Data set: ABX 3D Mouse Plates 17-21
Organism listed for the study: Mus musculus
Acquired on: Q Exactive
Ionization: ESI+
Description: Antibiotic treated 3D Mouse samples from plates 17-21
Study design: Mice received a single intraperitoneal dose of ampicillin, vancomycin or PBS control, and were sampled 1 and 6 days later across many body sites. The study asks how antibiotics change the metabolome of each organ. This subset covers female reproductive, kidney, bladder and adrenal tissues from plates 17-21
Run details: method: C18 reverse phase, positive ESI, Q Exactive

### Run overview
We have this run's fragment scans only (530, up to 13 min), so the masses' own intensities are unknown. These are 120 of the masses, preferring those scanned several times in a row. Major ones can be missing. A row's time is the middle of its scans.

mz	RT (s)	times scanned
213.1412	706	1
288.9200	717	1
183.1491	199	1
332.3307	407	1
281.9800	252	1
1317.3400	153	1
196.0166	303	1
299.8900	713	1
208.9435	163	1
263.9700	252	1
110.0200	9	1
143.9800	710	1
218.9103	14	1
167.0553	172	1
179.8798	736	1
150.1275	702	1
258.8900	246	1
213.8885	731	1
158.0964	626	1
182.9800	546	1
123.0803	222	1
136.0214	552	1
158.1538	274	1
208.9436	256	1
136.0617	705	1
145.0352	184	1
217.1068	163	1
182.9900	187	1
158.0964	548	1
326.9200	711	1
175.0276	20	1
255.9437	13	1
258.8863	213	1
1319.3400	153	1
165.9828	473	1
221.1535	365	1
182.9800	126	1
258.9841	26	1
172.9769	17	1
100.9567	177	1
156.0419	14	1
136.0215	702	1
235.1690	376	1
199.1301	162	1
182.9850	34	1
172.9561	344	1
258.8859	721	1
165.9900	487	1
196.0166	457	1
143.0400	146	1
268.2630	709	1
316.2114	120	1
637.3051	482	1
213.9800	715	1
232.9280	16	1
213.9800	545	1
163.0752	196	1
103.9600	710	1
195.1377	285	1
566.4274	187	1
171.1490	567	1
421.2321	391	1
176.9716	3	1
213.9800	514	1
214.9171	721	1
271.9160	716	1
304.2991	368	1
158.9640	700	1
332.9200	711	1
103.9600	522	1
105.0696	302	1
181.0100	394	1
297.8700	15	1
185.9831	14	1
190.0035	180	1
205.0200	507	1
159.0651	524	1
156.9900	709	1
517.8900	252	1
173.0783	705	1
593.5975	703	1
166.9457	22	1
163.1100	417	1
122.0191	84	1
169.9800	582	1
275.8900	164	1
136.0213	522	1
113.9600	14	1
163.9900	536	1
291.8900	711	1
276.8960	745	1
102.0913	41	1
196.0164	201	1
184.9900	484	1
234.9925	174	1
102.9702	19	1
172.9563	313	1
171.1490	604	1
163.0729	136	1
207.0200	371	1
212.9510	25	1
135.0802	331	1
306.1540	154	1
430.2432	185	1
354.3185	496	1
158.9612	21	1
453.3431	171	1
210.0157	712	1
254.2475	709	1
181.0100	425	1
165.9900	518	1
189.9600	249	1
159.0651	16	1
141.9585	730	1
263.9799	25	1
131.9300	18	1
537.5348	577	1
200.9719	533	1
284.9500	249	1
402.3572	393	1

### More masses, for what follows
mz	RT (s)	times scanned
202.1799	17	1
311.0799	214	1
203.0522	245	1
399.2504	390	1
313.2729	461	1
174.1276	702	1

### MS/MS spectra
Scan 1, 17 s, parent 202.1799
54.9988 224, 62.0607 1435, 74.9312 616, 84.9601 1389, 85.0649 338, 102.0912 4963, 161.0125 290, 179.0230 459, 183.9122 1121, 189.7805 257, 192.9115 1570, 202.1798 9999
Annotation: [M+H]+ of C11H23NO2, probably 4-Hydroxy-1-(2-hydroxyethyl)-2,2,6,6-tetramethylpiperidine, CC1(C)CC(O)CC(C)(C)N1CCO. A better scan would help confirm this.
Assigned peaks:
  62.0607 C2H8NO+
  85.0649 C5H9O+
  102.0912 C5H12NO+
  202.1798 C11H24NO2+ (precursor)
Chance of each structure for C11H23NO2 [M+H]+:
  4-Hydroxy-1-(2-hydroxyethyl)-2,2,6,6-tetramethylpiperidine, CC1(C)CC(O)CC(C)(C)N1CCO (76%)
  1-(methoxymethyl)-2,2,6,6-tetramethylpiperidin-4-ol, COCN1C(C)(C)CC(O)CC1(C)C (3%)
  other (21%)

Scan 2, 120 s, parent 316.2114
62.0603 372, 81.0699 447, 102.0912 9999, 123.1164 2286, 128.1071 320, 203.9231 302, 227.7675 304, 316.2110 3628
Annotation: Ion C16H30NO5+, likely [M+H]+ of C16H29NO5; structure open. Class: Fatty Acyls.
Assigned peaks:
  81.0699 C6H9+
  102.0912 C5H12NO+
  123.1164 C9H15+
  316.2110 C16H30NO5+ (precursor)
Chance of each structure for C16H29NO5 [M+H]+:
  COC(=O)CCC(=O)OCCN1C(C)(C)CC(O)CC1(C)C (11%)
  CC1(C)CC(OC(=O)CCCC(=O)O)CC(C)(C)N1CCO (in silico) (3%)
  COC(=O)CCC(=O)OC1CC(C)(C)N(CCO)C(C)(C)C1 (in silico) (3%)
  other (83%)

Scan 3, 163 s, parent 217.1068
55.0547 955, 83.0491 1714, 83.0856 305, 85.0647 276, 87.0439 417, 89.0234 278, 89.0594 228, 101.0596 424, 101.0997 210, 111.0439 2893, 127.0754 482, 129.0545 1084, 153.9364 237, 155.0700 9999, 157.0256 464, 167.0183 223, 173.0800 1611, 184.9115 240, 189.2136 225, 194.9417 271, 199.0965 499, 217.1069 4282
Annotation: Ion C10H17O5+, likely [M+H]+ of C10H16O5; structure open.
Assigned peaks:
  55.0547 C4H7+
  83.0491 C5H7O+
  87.0439 C4H7O2+
  101.0596 C5H9O2+
  111.0439 C6H7O2+
  127.0754 C7H11O2+
  129.0545 C6H9O3+
  155.0700 C8H11O3+
  173.0800 C8H13O4+
  199.0965 C10H15O4+
  217.1069 C10H17O5+ (precursor)

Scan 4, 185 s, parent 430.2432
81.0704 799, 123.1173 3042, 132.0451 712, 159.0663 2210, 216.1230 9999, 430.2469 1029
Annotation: [M+H]+ of C21H35NO8, probably COC(=O)CCC(=O)OCCN1C(C)(C)CC(OC(=O)CCC(=O)OC)CC1(C)C. A better scan would help confirm this.
Assigned peaks:
  81.0704 C6H9+
  123.1173 C9H15+
  132.0451 C8H6NO+
  216.1230 C10H18NO4+
  430.2469 C21H36NO8+ (precursor)
Chance of each structure for C21H35NO8 [M+H]+:
  COC(=O)CCC(=O)OCCN1C(C)(C)CC(OC(=O)CCC(=O)OC)CC1(C)C (72%)
  other (28%)

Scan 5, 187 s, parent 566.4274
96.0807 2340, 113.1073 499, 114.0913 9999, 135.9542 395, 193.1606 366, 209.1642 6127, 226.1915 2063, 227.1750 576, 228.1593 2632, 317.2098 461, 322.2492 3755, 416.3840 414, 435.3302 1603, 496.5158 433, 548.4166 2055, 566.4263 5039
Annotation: Tentatively O=C1CCCCCNC(=O)CCCCCNC(=O)CCCCCNC(=O)CCCCCNC(=O)CCCCCN1 (C30H55N5O5, [M+H]+).
Assigned peaks:
  96.0807 C6H10N+
  113.1073 C6H13N2+
  114.0913 C6H12NO+
  209.1642 C12H21N2O+
  226.1915 C12H24N3O+
  227.1750 C12H23N2O2+
  228.1593 C12H22NO3+
  322.2492 C18H32N3O2+
  416.3840 C23H50N3O3+
  548.4166 C30H54N5O4+
  566.4263 C30H56N5O5+ (precursor)
Chance of each structure for C30H55N5O5 [M+H]+:
  O=C1CCCCCNC(=O)CCCCCNC(=O)CCCCCNC(=O)CCCCCNC(=O)CCCCCN1 (57%)
  other (43%)

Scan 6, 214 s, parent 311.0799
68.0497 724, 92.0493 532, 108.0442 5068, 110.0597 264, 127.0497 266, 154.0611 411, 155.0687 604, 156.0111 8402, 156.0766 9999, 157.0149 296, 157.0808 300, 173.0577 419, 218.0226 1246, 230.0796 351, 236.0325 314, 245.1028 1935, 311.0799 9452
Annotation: Neutral formula C12H14N4O4S ([M+H]+); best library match Sulfadimethoxine, SMILES COc1cc(NS(=O)(=O)c2ccc(N)cc2)nc(OC)n1. The spectrum does not separate it from Sulfadoxine (COc1ncnc(NS(=O)(=O)c2ccc(N)cc2)c1OC). Belongs to Benzenoids / Benzene and substituted derivatives.
Assigned peaks:
  92.0493 C6H6N+
  108.0442 C6H6NO+
  110.0597 C6H8NO+
  127.0497 C5H7N2O2+
  154.0611 C6H8N3O2+
  156.0111 C6H6NO2S+
  156.0766 C6H10N3O2+
  218.0226 C6H8N3O4S+
  245.1028 C12H13N4O2+
  311.0799 C12H15N4O4S+ (precursor)

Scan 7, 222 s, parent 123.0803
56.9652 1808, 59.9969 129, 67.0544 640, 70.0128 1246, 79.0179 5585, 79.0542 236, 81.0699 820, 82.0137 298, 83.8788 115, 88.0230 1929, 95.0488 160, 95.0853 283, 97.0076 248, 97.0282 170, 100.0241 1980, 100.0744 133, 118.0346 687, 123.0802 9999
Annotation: Ion C8H11O+, likely [M+H]+ of C8H10O; structure open.

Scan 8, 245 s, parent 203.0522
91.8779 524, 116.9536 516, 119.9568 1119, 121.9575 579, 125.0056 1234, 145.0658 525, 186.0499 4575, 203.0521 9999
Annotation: [M+H]+ of C12H10OS, probably Diphenylsulfoxide, [O-][S+](c1ccccc1)c1ccccc1. Class: Benzene and substituted derivatives.
Assigned peaks:
  125.0056 C6H5OS+ (piece *[S+]([O-])c1ccccc1)
  145.0658 C10H9O+
  186.0499 C12H10S+•
  203.0521 C12H11OS+ (precursor)
Chance of each structure for C12H10OS [M+H]+:
  Diphenylsulfoxide, [O-][S+](c1ccccc1)c1ccccc1 (76%)
  other (24%)

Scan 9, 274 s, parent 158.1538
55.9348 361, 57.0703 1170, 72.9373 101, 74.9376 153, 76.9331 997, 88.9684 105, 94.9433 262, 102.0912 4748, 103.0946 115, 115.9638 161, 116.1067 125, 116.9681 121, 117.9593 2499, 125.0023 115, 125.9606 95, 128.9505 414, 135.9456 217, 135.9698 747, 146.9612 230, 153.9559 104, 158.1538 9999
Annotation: Ion C9H20NO+, likely [M+H]+ of C9H19NO; structure open.
Assigned peaks:
  57.0703 C4H9+
  102.0912 C5H12NO+
  158.1538 C9H20NO+ (precursor)

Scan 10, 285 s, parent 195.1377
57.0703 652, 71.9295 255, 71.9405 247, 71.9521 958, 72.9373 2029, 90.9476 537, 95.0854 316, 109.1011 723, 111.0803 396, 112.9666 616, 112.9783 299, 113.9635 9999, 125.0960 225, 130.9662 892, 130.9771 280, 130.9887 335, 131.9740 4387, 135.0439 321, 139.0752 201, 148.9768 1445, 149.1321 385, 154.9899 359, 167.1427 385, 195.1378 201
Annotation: Ion C12H19O2+, likely [M+H]+ of C12H18O2; structure open. Much of the strong signal is not assigned to this ion.

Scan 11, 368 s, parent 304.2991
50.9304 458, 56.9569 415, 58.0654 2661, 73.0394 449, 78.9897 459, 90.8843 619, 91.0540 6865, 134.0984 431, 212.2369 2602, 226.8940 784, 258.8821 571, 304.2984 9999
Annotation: [M]+ of C21H38N: Benzododecinium, CCCCCCCCCCCC[N+](C)(C)Cc1ccccc1, or an isomer much like it. Class: Benzene and substituted derivatives.
Assigned peaks:
  58.0654 C3H8N+
  91.0540 C7H7+
  212.2369 C14H30N+
  304.2984 C21H38N+ (precursor)

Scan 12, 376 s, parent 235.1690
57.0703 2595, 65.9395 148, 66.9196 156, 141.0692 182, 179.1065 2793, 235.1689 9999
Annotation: Tentatively 3,5-Ditert-butyl-4-hydroxybenzaldehyde, CC(C)(C)c1cc(C=O)cc(C(C)(C)C)c1O or a related isomer (C15H22O2, [M+H]+).
Assigned peaks:
  57.0703 C4H9+
  179.1065 C11H15O2+
  235.1689 C15H23O2+ (precursor)
Chance of each structure for C15H22O2 [M+H]+:
  3,5-Ditert-butyl-4-hydroxybenzaldehyde, CC(C)(C)c1cc(C=O)cc(C(C)(C)C)c1O (49%)
  3,5-Di-tert-butylsalicylaldehyde, CC(C)(C)c1cc(C=O)c(O)c(C(C)(C)C)c1 (8%)
  2-methylpropyl 4-tert-butylbenzoate, CC(C)COC(=O)c1ccc(C(C)(C)C)cc1 (3%)
  other (40%)

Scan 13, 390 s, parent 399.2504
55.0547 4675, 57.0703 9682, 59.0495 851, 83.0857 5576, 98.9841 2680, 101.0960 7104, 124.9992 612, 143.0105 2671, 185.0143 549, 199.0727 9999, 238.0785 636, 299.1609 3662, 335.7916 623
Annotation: Tri(butoxyethyl)phosphate, CCCCOCCOP(=O)(OCCOCCCC)OCCOCCCC; C18H39O7P, [M+H]+. No standard was run. Class: Organic phosphoric acids and derivatives.
Assigned peaks:
  55.0547 C4H7+
  57.0703 C4H9+ (piece *CCCC)
  59.0495 C3H7O+
  83.0857 C6H11+
  98.9841 H4O4P+
  101.0960 C6H13O+ (piece *CCOCCCC)
  124.9992 C2H6O4P+
  143.0105 C2H8O5P+
  199.0727 C6H16O5P+
  299.1609 C12H28O6P+ (piece *OP(=O)(OCCOCCCC)OCCOCCCC)
Chance of each structure for C18H39O7P [M+H]+:
  Tri(butoxyethyl)phosphate, CCCCOCCOP(=O)(OCCOCCCC)OCCOCCCC (97%)
  other (3%)

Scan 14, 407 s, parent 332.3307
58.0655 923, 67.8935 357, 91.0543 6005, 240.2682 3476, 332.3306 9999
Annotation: [M]+ of C23H42N: Benzyl-dimethyl-tetradecylammonium, CCCCCCCCCCCCCC[N+](C)(C)Cc1ccccc1, or an isomer much like it. Class: Benzene and substituted derivatives.
Assigned peaks:
  58.0655 C3H8N+
  91.0543 C7H7+
  240.2682 C16H34N+
  332.3306 C23H42N+ (precursor)

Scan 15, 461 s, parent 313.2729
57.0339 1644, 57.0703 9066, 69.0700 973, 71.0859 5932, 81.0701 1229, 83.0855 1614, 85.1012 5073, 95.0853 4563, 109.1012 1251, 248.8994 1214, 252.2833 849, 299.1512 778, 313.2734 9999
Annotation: Likely the lipid MG 16:0 (C19H38O4, [M+H-H2O]+).
Assigned peaks:
  57.0339 C3H5O+
  57.0703 C4H9+
  69.0700 C5H9+
  71.0859 C5H11+
  81.0701 C6H9+
  83.0855 C6H11+
  85.1012 C6H13+
  95.0853 C7H11+
  109.1012 C8H13+
  313.2734 C19H37O3+ (precursor)

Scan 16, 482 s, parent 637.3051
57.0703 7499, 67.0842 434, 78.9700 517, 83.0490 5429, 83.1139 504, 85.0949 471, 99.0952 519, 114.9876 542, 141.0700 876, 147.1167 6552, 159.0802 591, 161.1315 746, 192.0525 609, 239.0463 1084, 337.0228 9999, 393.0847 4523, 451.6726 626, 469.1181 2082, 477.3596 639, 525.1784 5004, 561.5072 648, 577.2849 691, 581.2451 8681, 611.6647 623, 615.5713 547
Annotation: Tentatively CC(C)(C)c1ccc(OP2(=O)OCC3(CO2)COP(=O)(Oc2ccc(C(C)(C)C)cc2C(C)(C)C)OC3)c(C(C)(C)C)c1 (C33H50O8P2, [M+H]+).
Assigned peaks:
  57.0703 C4H9+
  83.0490 C5H7O+
  141.0700 C11H9+
  147.1167 C11H15+
  159.0802 C11H11O+
  239.0463 C11H12O4P+
  337.0228 C11H15O8P2+
  393.0847 C15H23O8P2+
  469.1181 C21H27O8P2+
  477.3596 C29H49O5+
  525.1784 C25H35O8P2+
  577.2849 C31H47O6P2+
  581.2451 C29H43O8P2+
Chance of each structure for C33H50O8P2 [M+H]+:
  CC(C)(C)c1ccc(OP2(=O)OCC3(CO2)COP(=O)(Oc2ccc(C(C)(C)C)cc2C(C)(C)C)OC3)c(C(C)(C)C)c1 (63%)
  other (37%)

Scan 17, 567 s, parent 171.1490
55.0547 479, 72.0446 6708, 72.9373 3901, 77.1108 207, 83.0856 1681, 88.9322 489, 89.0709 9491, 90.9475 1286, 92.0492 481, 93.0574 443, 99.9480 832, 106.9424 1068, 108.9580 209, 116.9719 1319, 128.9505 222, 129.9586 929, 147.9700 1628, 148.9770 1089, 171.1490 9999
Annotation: Tentatively 3-Cyclohexyl-1,1-dimethylurea, CN(C)C(=O)NC1CCCCC1 (C9H18N2O, [M+H]+).
Assigned peaks:
  55.0547 C4H7+
  72.0446 C3H6NO+
  83.0856 C6H11+
  89.0709 C3H9N2O+
  92.0492 C6H6N+
  171.1490 C9H19N2O+ (precursor)
Chance of each structure for C9H18N2O [M+H]+:
  3-Cyclohexyl-1,1-dimethylurea, CN(C)C(=O)NC1CCCCC1 (59%)
  other (41%)

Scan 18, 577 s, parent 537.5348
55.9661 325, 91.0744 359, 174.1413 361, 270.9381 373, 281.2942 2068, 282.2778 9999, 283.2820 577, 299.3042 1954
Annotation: Tentatively N-[2-(hexadecanoylamino)ethyl]hexadecanamide, CCCCCCCCCCCCCCCC(=O)NCCNC(=O)CCCCCCCCCCCCCCC or a related isomer (C34H68N2O2, [M+H]+). Class: Fatty Acyls.
Assigned peaks:
  281.2942 C18H37N2+
  282.2778 C18H36NO+
Chance of each structure for C34H68N2O2 [M+H]+:
  N-[2-(hexadecanoylamino)ethyl]hexadecanamide, CCCCCCCCCCCCCCCC(=O)NCCNC(=O)CCCCCCCCCCCCCCC (39%)
  other (61%)

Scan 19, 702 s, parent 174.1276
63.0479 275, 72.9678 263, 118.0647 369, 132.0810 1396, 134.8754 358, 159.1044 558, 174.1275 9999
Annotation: Tentatively 2,2,4-Trimethyl-1,2-dihydroquinoline, CC1=CC(C)(C)Nc2ccccc21 (C12H15N, [M+H]+).
Assigned peaks:
  118.0647 C8H8N+
  132.0810 C9H10N+
  159.1044 C11H13N+•
  174.1275 C12H16N+ (precursor)
Chance of each structure for C12H15N [M+H]+:
  2,2,4-Trimethyl-1,2-dihydroquinoline, CC1=CC(C)(C)Nc2ccccc21 (61%)
  other (39%)

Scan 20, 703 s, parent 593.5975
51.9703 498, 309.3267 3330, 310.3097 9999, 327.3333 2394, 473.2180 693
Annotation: [M+H]+ of C38H76N2O2; probably CCCCCCCCCCCCCCCCCC(=O)NCCNC(=O)CCCCCCCCCCCCCCCCC or a near isomer. Class: Fatty Acyls.
Assigned peaks:
  309.3267 C20H41N2+
  310.3097 C20H40NO+

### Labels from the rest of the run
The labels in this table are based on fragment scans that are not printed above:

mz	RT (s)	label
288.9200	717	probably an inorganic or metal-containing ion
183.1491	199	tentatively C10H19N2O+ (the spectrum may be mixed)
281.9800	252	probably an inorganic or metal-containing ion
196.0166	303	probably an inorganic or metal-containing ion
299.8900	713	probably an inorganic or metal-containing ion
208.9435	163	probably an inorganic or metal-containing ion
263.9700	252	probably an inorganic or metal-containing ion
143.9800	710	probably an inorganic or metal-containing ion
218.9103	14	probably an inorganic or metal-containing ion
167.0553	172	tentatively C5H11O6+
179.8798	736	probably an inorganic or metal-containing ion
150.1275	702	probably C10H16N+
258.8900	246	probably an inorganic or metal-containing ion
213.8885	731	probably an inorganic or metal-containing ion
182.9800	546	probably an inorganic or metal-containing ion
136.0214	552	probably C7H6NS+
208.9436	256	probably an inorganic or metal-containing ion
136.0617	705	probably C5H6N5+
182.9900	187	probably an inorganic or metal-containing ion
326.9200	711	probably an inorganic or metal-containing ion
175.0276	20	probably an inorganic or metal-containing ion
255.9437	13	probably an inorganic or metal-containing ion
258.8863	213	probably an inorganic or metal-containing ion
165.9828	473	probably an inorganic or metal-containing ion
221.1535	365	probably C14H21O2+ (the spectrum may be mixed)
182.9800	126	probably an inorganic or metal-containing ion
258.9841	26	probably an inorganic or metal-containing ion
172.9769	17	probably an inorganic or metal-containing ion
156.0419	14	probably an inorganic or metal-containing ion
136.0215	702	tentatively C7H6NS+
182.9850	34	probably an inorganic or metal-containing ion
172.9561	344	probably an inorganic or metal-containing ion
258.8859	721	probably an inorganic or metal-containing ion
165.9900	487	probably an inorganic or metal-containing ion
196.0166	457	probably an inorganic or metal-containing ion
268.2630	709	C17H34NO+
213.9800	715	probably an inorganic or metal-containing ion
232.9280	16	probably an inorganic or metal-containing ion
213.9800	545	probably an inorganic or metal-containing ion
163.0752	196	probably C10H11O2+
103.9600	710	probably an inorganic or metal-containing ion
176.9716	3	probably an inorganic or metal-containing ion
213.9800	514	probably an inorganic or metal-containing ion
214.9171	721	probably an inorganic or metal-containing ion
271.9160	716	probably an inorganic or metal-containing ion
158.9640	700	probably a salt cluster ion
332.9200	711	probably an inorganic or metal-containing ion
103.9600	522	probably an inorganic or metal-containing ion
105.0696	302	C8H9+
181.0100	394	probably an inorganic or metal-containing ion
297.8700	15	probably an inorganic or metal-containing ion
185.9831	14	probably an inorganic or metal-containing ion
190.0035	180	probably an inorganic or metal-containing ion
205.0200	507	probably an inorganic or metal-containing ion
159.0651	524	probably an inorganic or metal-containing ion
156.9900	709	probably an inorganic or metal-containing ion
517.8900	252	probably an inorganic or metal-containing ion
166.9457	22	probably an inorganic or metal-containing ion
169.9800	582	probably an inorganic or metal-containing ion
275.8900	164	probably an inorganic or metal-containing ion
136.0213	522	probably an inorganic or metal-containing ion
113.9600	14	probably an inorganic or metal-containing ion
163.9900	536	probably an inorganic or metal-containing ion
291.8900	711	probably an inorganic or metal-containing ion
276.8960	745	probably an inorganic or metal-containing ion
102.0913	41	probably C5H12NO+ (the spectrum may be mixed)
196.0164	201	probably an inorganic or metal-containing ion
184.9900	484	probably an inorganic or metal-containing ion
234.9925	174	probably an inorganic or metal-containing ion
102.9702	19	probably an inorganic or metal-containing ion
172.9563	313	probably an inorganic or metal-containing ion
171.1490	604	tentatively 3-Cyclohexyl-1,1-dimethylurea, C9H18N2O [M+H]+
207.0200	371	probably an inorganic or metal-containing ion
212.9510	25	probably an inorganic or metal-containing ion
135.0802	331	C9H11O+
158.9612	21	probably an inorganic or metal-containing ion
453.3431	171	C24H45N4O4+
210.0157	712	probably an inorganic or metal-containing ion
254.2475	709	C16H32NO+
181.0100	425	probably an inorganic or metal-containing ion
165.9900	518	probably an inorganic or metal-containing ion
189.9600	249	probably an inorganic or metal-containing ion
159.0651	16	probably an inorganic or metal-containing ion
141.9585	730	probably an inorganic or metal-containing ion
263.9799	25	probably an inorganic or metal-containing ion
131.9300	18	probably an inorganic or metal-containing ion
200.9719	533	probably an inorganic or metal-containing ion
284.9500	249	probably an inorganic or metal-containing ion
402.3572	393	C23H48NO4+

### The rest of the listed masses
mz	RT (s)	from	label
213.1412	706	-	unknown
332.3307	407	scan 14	Benzyl-dimethyl-tetradecylammonium or an isomer, C23H42N [M]+, usually a lab contaminant
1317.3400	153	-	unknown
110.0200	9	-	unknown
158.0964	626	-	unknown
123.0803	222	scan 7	probably C8H10O [M+H]+
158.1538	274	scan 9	probably C9H19NO [M+H]+
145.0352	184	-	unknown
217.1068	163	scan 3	probably C10H16O5 [M+H]+
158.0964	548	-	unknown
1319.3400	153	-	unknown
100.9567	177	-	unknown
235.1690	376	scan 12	tentatively 3,5-Ditert-butyl-4-hydroxybenzaldehyde or an isomer, C15H22O2 [M+H]+, usually a lab contaminant
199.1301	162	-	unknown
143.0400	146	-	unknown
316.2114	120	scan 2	probably C16H29NO5 [M+H]+
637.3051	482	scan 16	tentatively CC(C)(C)c1ccc(OP2(=O)OCC3(CO2)COP(=O)(Oc2ccc(C(C)(C)C)cc2C(C)(C)C)OC3)c(C(C)(C)C)c1, C33H50O8P2 [M+H]+, usually a lab contaminant
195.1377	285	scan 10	probably C12H18O2 [M+H]+ (the spectrum may be mixed)
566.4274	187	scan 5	tentatively O=C1CCCCCNC(=O)CCCCCNC(=O)CCCCCNC(=O)CCCCCNC(=O)CCCCCN1, C30H55N5O5 [M+H]+, usually a lab contaminant
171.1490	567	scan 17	tentatively 3-Cyclohexyl-1,1-dimethylurea, C9H18N2O [M+H]+
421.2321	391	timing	probably [M+Na]+ of the molecule that gives 399.2504 (Tri(butoxyethyl)phosphate), usually a lab contaminant
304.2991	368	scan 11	Benzododecinium or an isomer, C21H38N [M]+, usually a lab contaminant
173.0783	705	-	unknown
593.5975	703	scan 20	likely CCCCCCCCCCCCCCCCCC(=O)NCCNC(=O)CCCCCCCCCCCCCCCCC or an isomer, C38H76N2O2 [M+H]+, usually a lab contaminant
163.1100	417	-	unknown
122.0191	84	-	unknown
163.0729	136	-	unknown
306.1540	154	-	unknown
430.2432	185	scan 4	likely COC(=O)CCC(=O)OCCN1C(C)(C)CC(OC(=O)CCC(=O)OC)CC1(C)C, C21H35NO8 [M+H]+, usually a lab contaminant
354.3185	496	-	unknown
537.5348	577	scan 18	tentatively N-[2-(hexadecanoylamino)ethyl]hexadecanamide or an isomer, C34H68N2O2 [M+H]+, usually a lab contaminant
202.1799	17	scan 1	likely 4-Hydroxy-1-(2-hydroxyethyl)-2,2,6,6-tetramethylpiperidine, C11H23NO2 [M+H]+, usually a lab contaminant
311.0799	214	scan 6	putatively Sulfadimethoxine or an isomer, C12H14N4O4S [M+H]+, often an added standard
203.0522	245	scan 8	likely Diphenylsulfoxide, C12H10OS [M+H]+, usually a lab contaminant
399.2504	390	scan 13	Tri(butoxyethyl)phosphate, C18H39O7P [M+H]+, usually a lab contaminant
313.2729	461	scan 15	likely MG 16:0, C19H38O4 [M+H-H2O]+
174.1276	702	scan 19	tentatively 2,2,4-Trimethyl-1,2-dihydroquinoline, C12H15N [M+H]+, usually a lab contaminant

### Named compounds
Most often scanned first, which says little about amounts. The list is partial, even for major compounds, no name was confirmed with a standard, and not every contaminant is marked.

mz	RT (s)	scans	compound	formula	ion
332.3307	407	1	Benzyl-dimethyl-tetradecylammonium or an isomer, usually a lab contaminant	C23H42N	[M]+
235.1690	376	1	tentatively 3,5-Ditert-butyl-4-hydroxybenzaldehyde or an isomer, usually a lab contaminant	C15H22O2	[M+H]+
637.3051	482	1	tentatively CC(C)(C)c1ccc(OP2(=O)OCC3(CO2)COP(=O)(Oc2ccc(C(C)(C)C)cc2C(C)(C)C)OC3)c(C(C)(C)C)c1, usually a lab contaminant	C33H50O8P2	[M+H]+
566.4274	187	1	tentatively O=C1CCCCCNC(=O)CCCCCNC(=O)CCCCCNC(=O)CCCCCNC(=O)CCCCCN1, usually a lab contaminant	C30H55N5O5	[M+H]+
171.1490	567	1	tentatively 3-Cyclohexyl-1,1-dimethylurea	C9H18N2O	[M+H]+
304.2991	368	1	Benzododecinium or an isomer, usually a lab contaminant	C21H38N	[M]+
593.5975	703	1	likely CCCCCCCCCCCCCCCCCC(=O)NCCNC(=O)CCCCCCCCCCCCCCCCC or an isomer, usually a lab contaminant	C38H76N2O2	[M+H]+
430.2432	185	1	likely COC(=O)CCC(=O)OCCN1C(C)(C)CC(OC(=O)CCC(=O)OC)CC1(C)C, usually a lab contaminant	C21H35NO8	[M+H]+
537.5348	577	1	tentatively N-[2-(hexadecanoylamino)ethyl]hexadecanamide or an isomer, usually a lab contaminant	C34H68N2O2	[M+H]+
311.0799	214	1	putatively Sulfadimethoxine or an isomer, often an added standard	C12H14N4O4S	[M+H]+
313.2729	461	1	likely MG 16:0	C19H38O4	[M+H-H2O]+
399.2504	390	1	Tri(butoxyethyl)phosphate, usually a lab contaminant	C18H39O7P	[M+H]+
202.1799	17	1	likely 4-Hydroxy-1-(2-hydroxyethyl)-2,2,6,6-tetramethylpiperidine, usually a lab contaminant	C11H23NO2	[M+H]+
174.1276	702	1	tentatively 2,2,4-Trimethyl-1,2-dihydroquinoline, usually a lab contaminant	C12H15N	[M+H]+
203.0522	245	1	likely Diphenylsulfoxide, usually a lab contaminant	C12H10OS	[M+H]+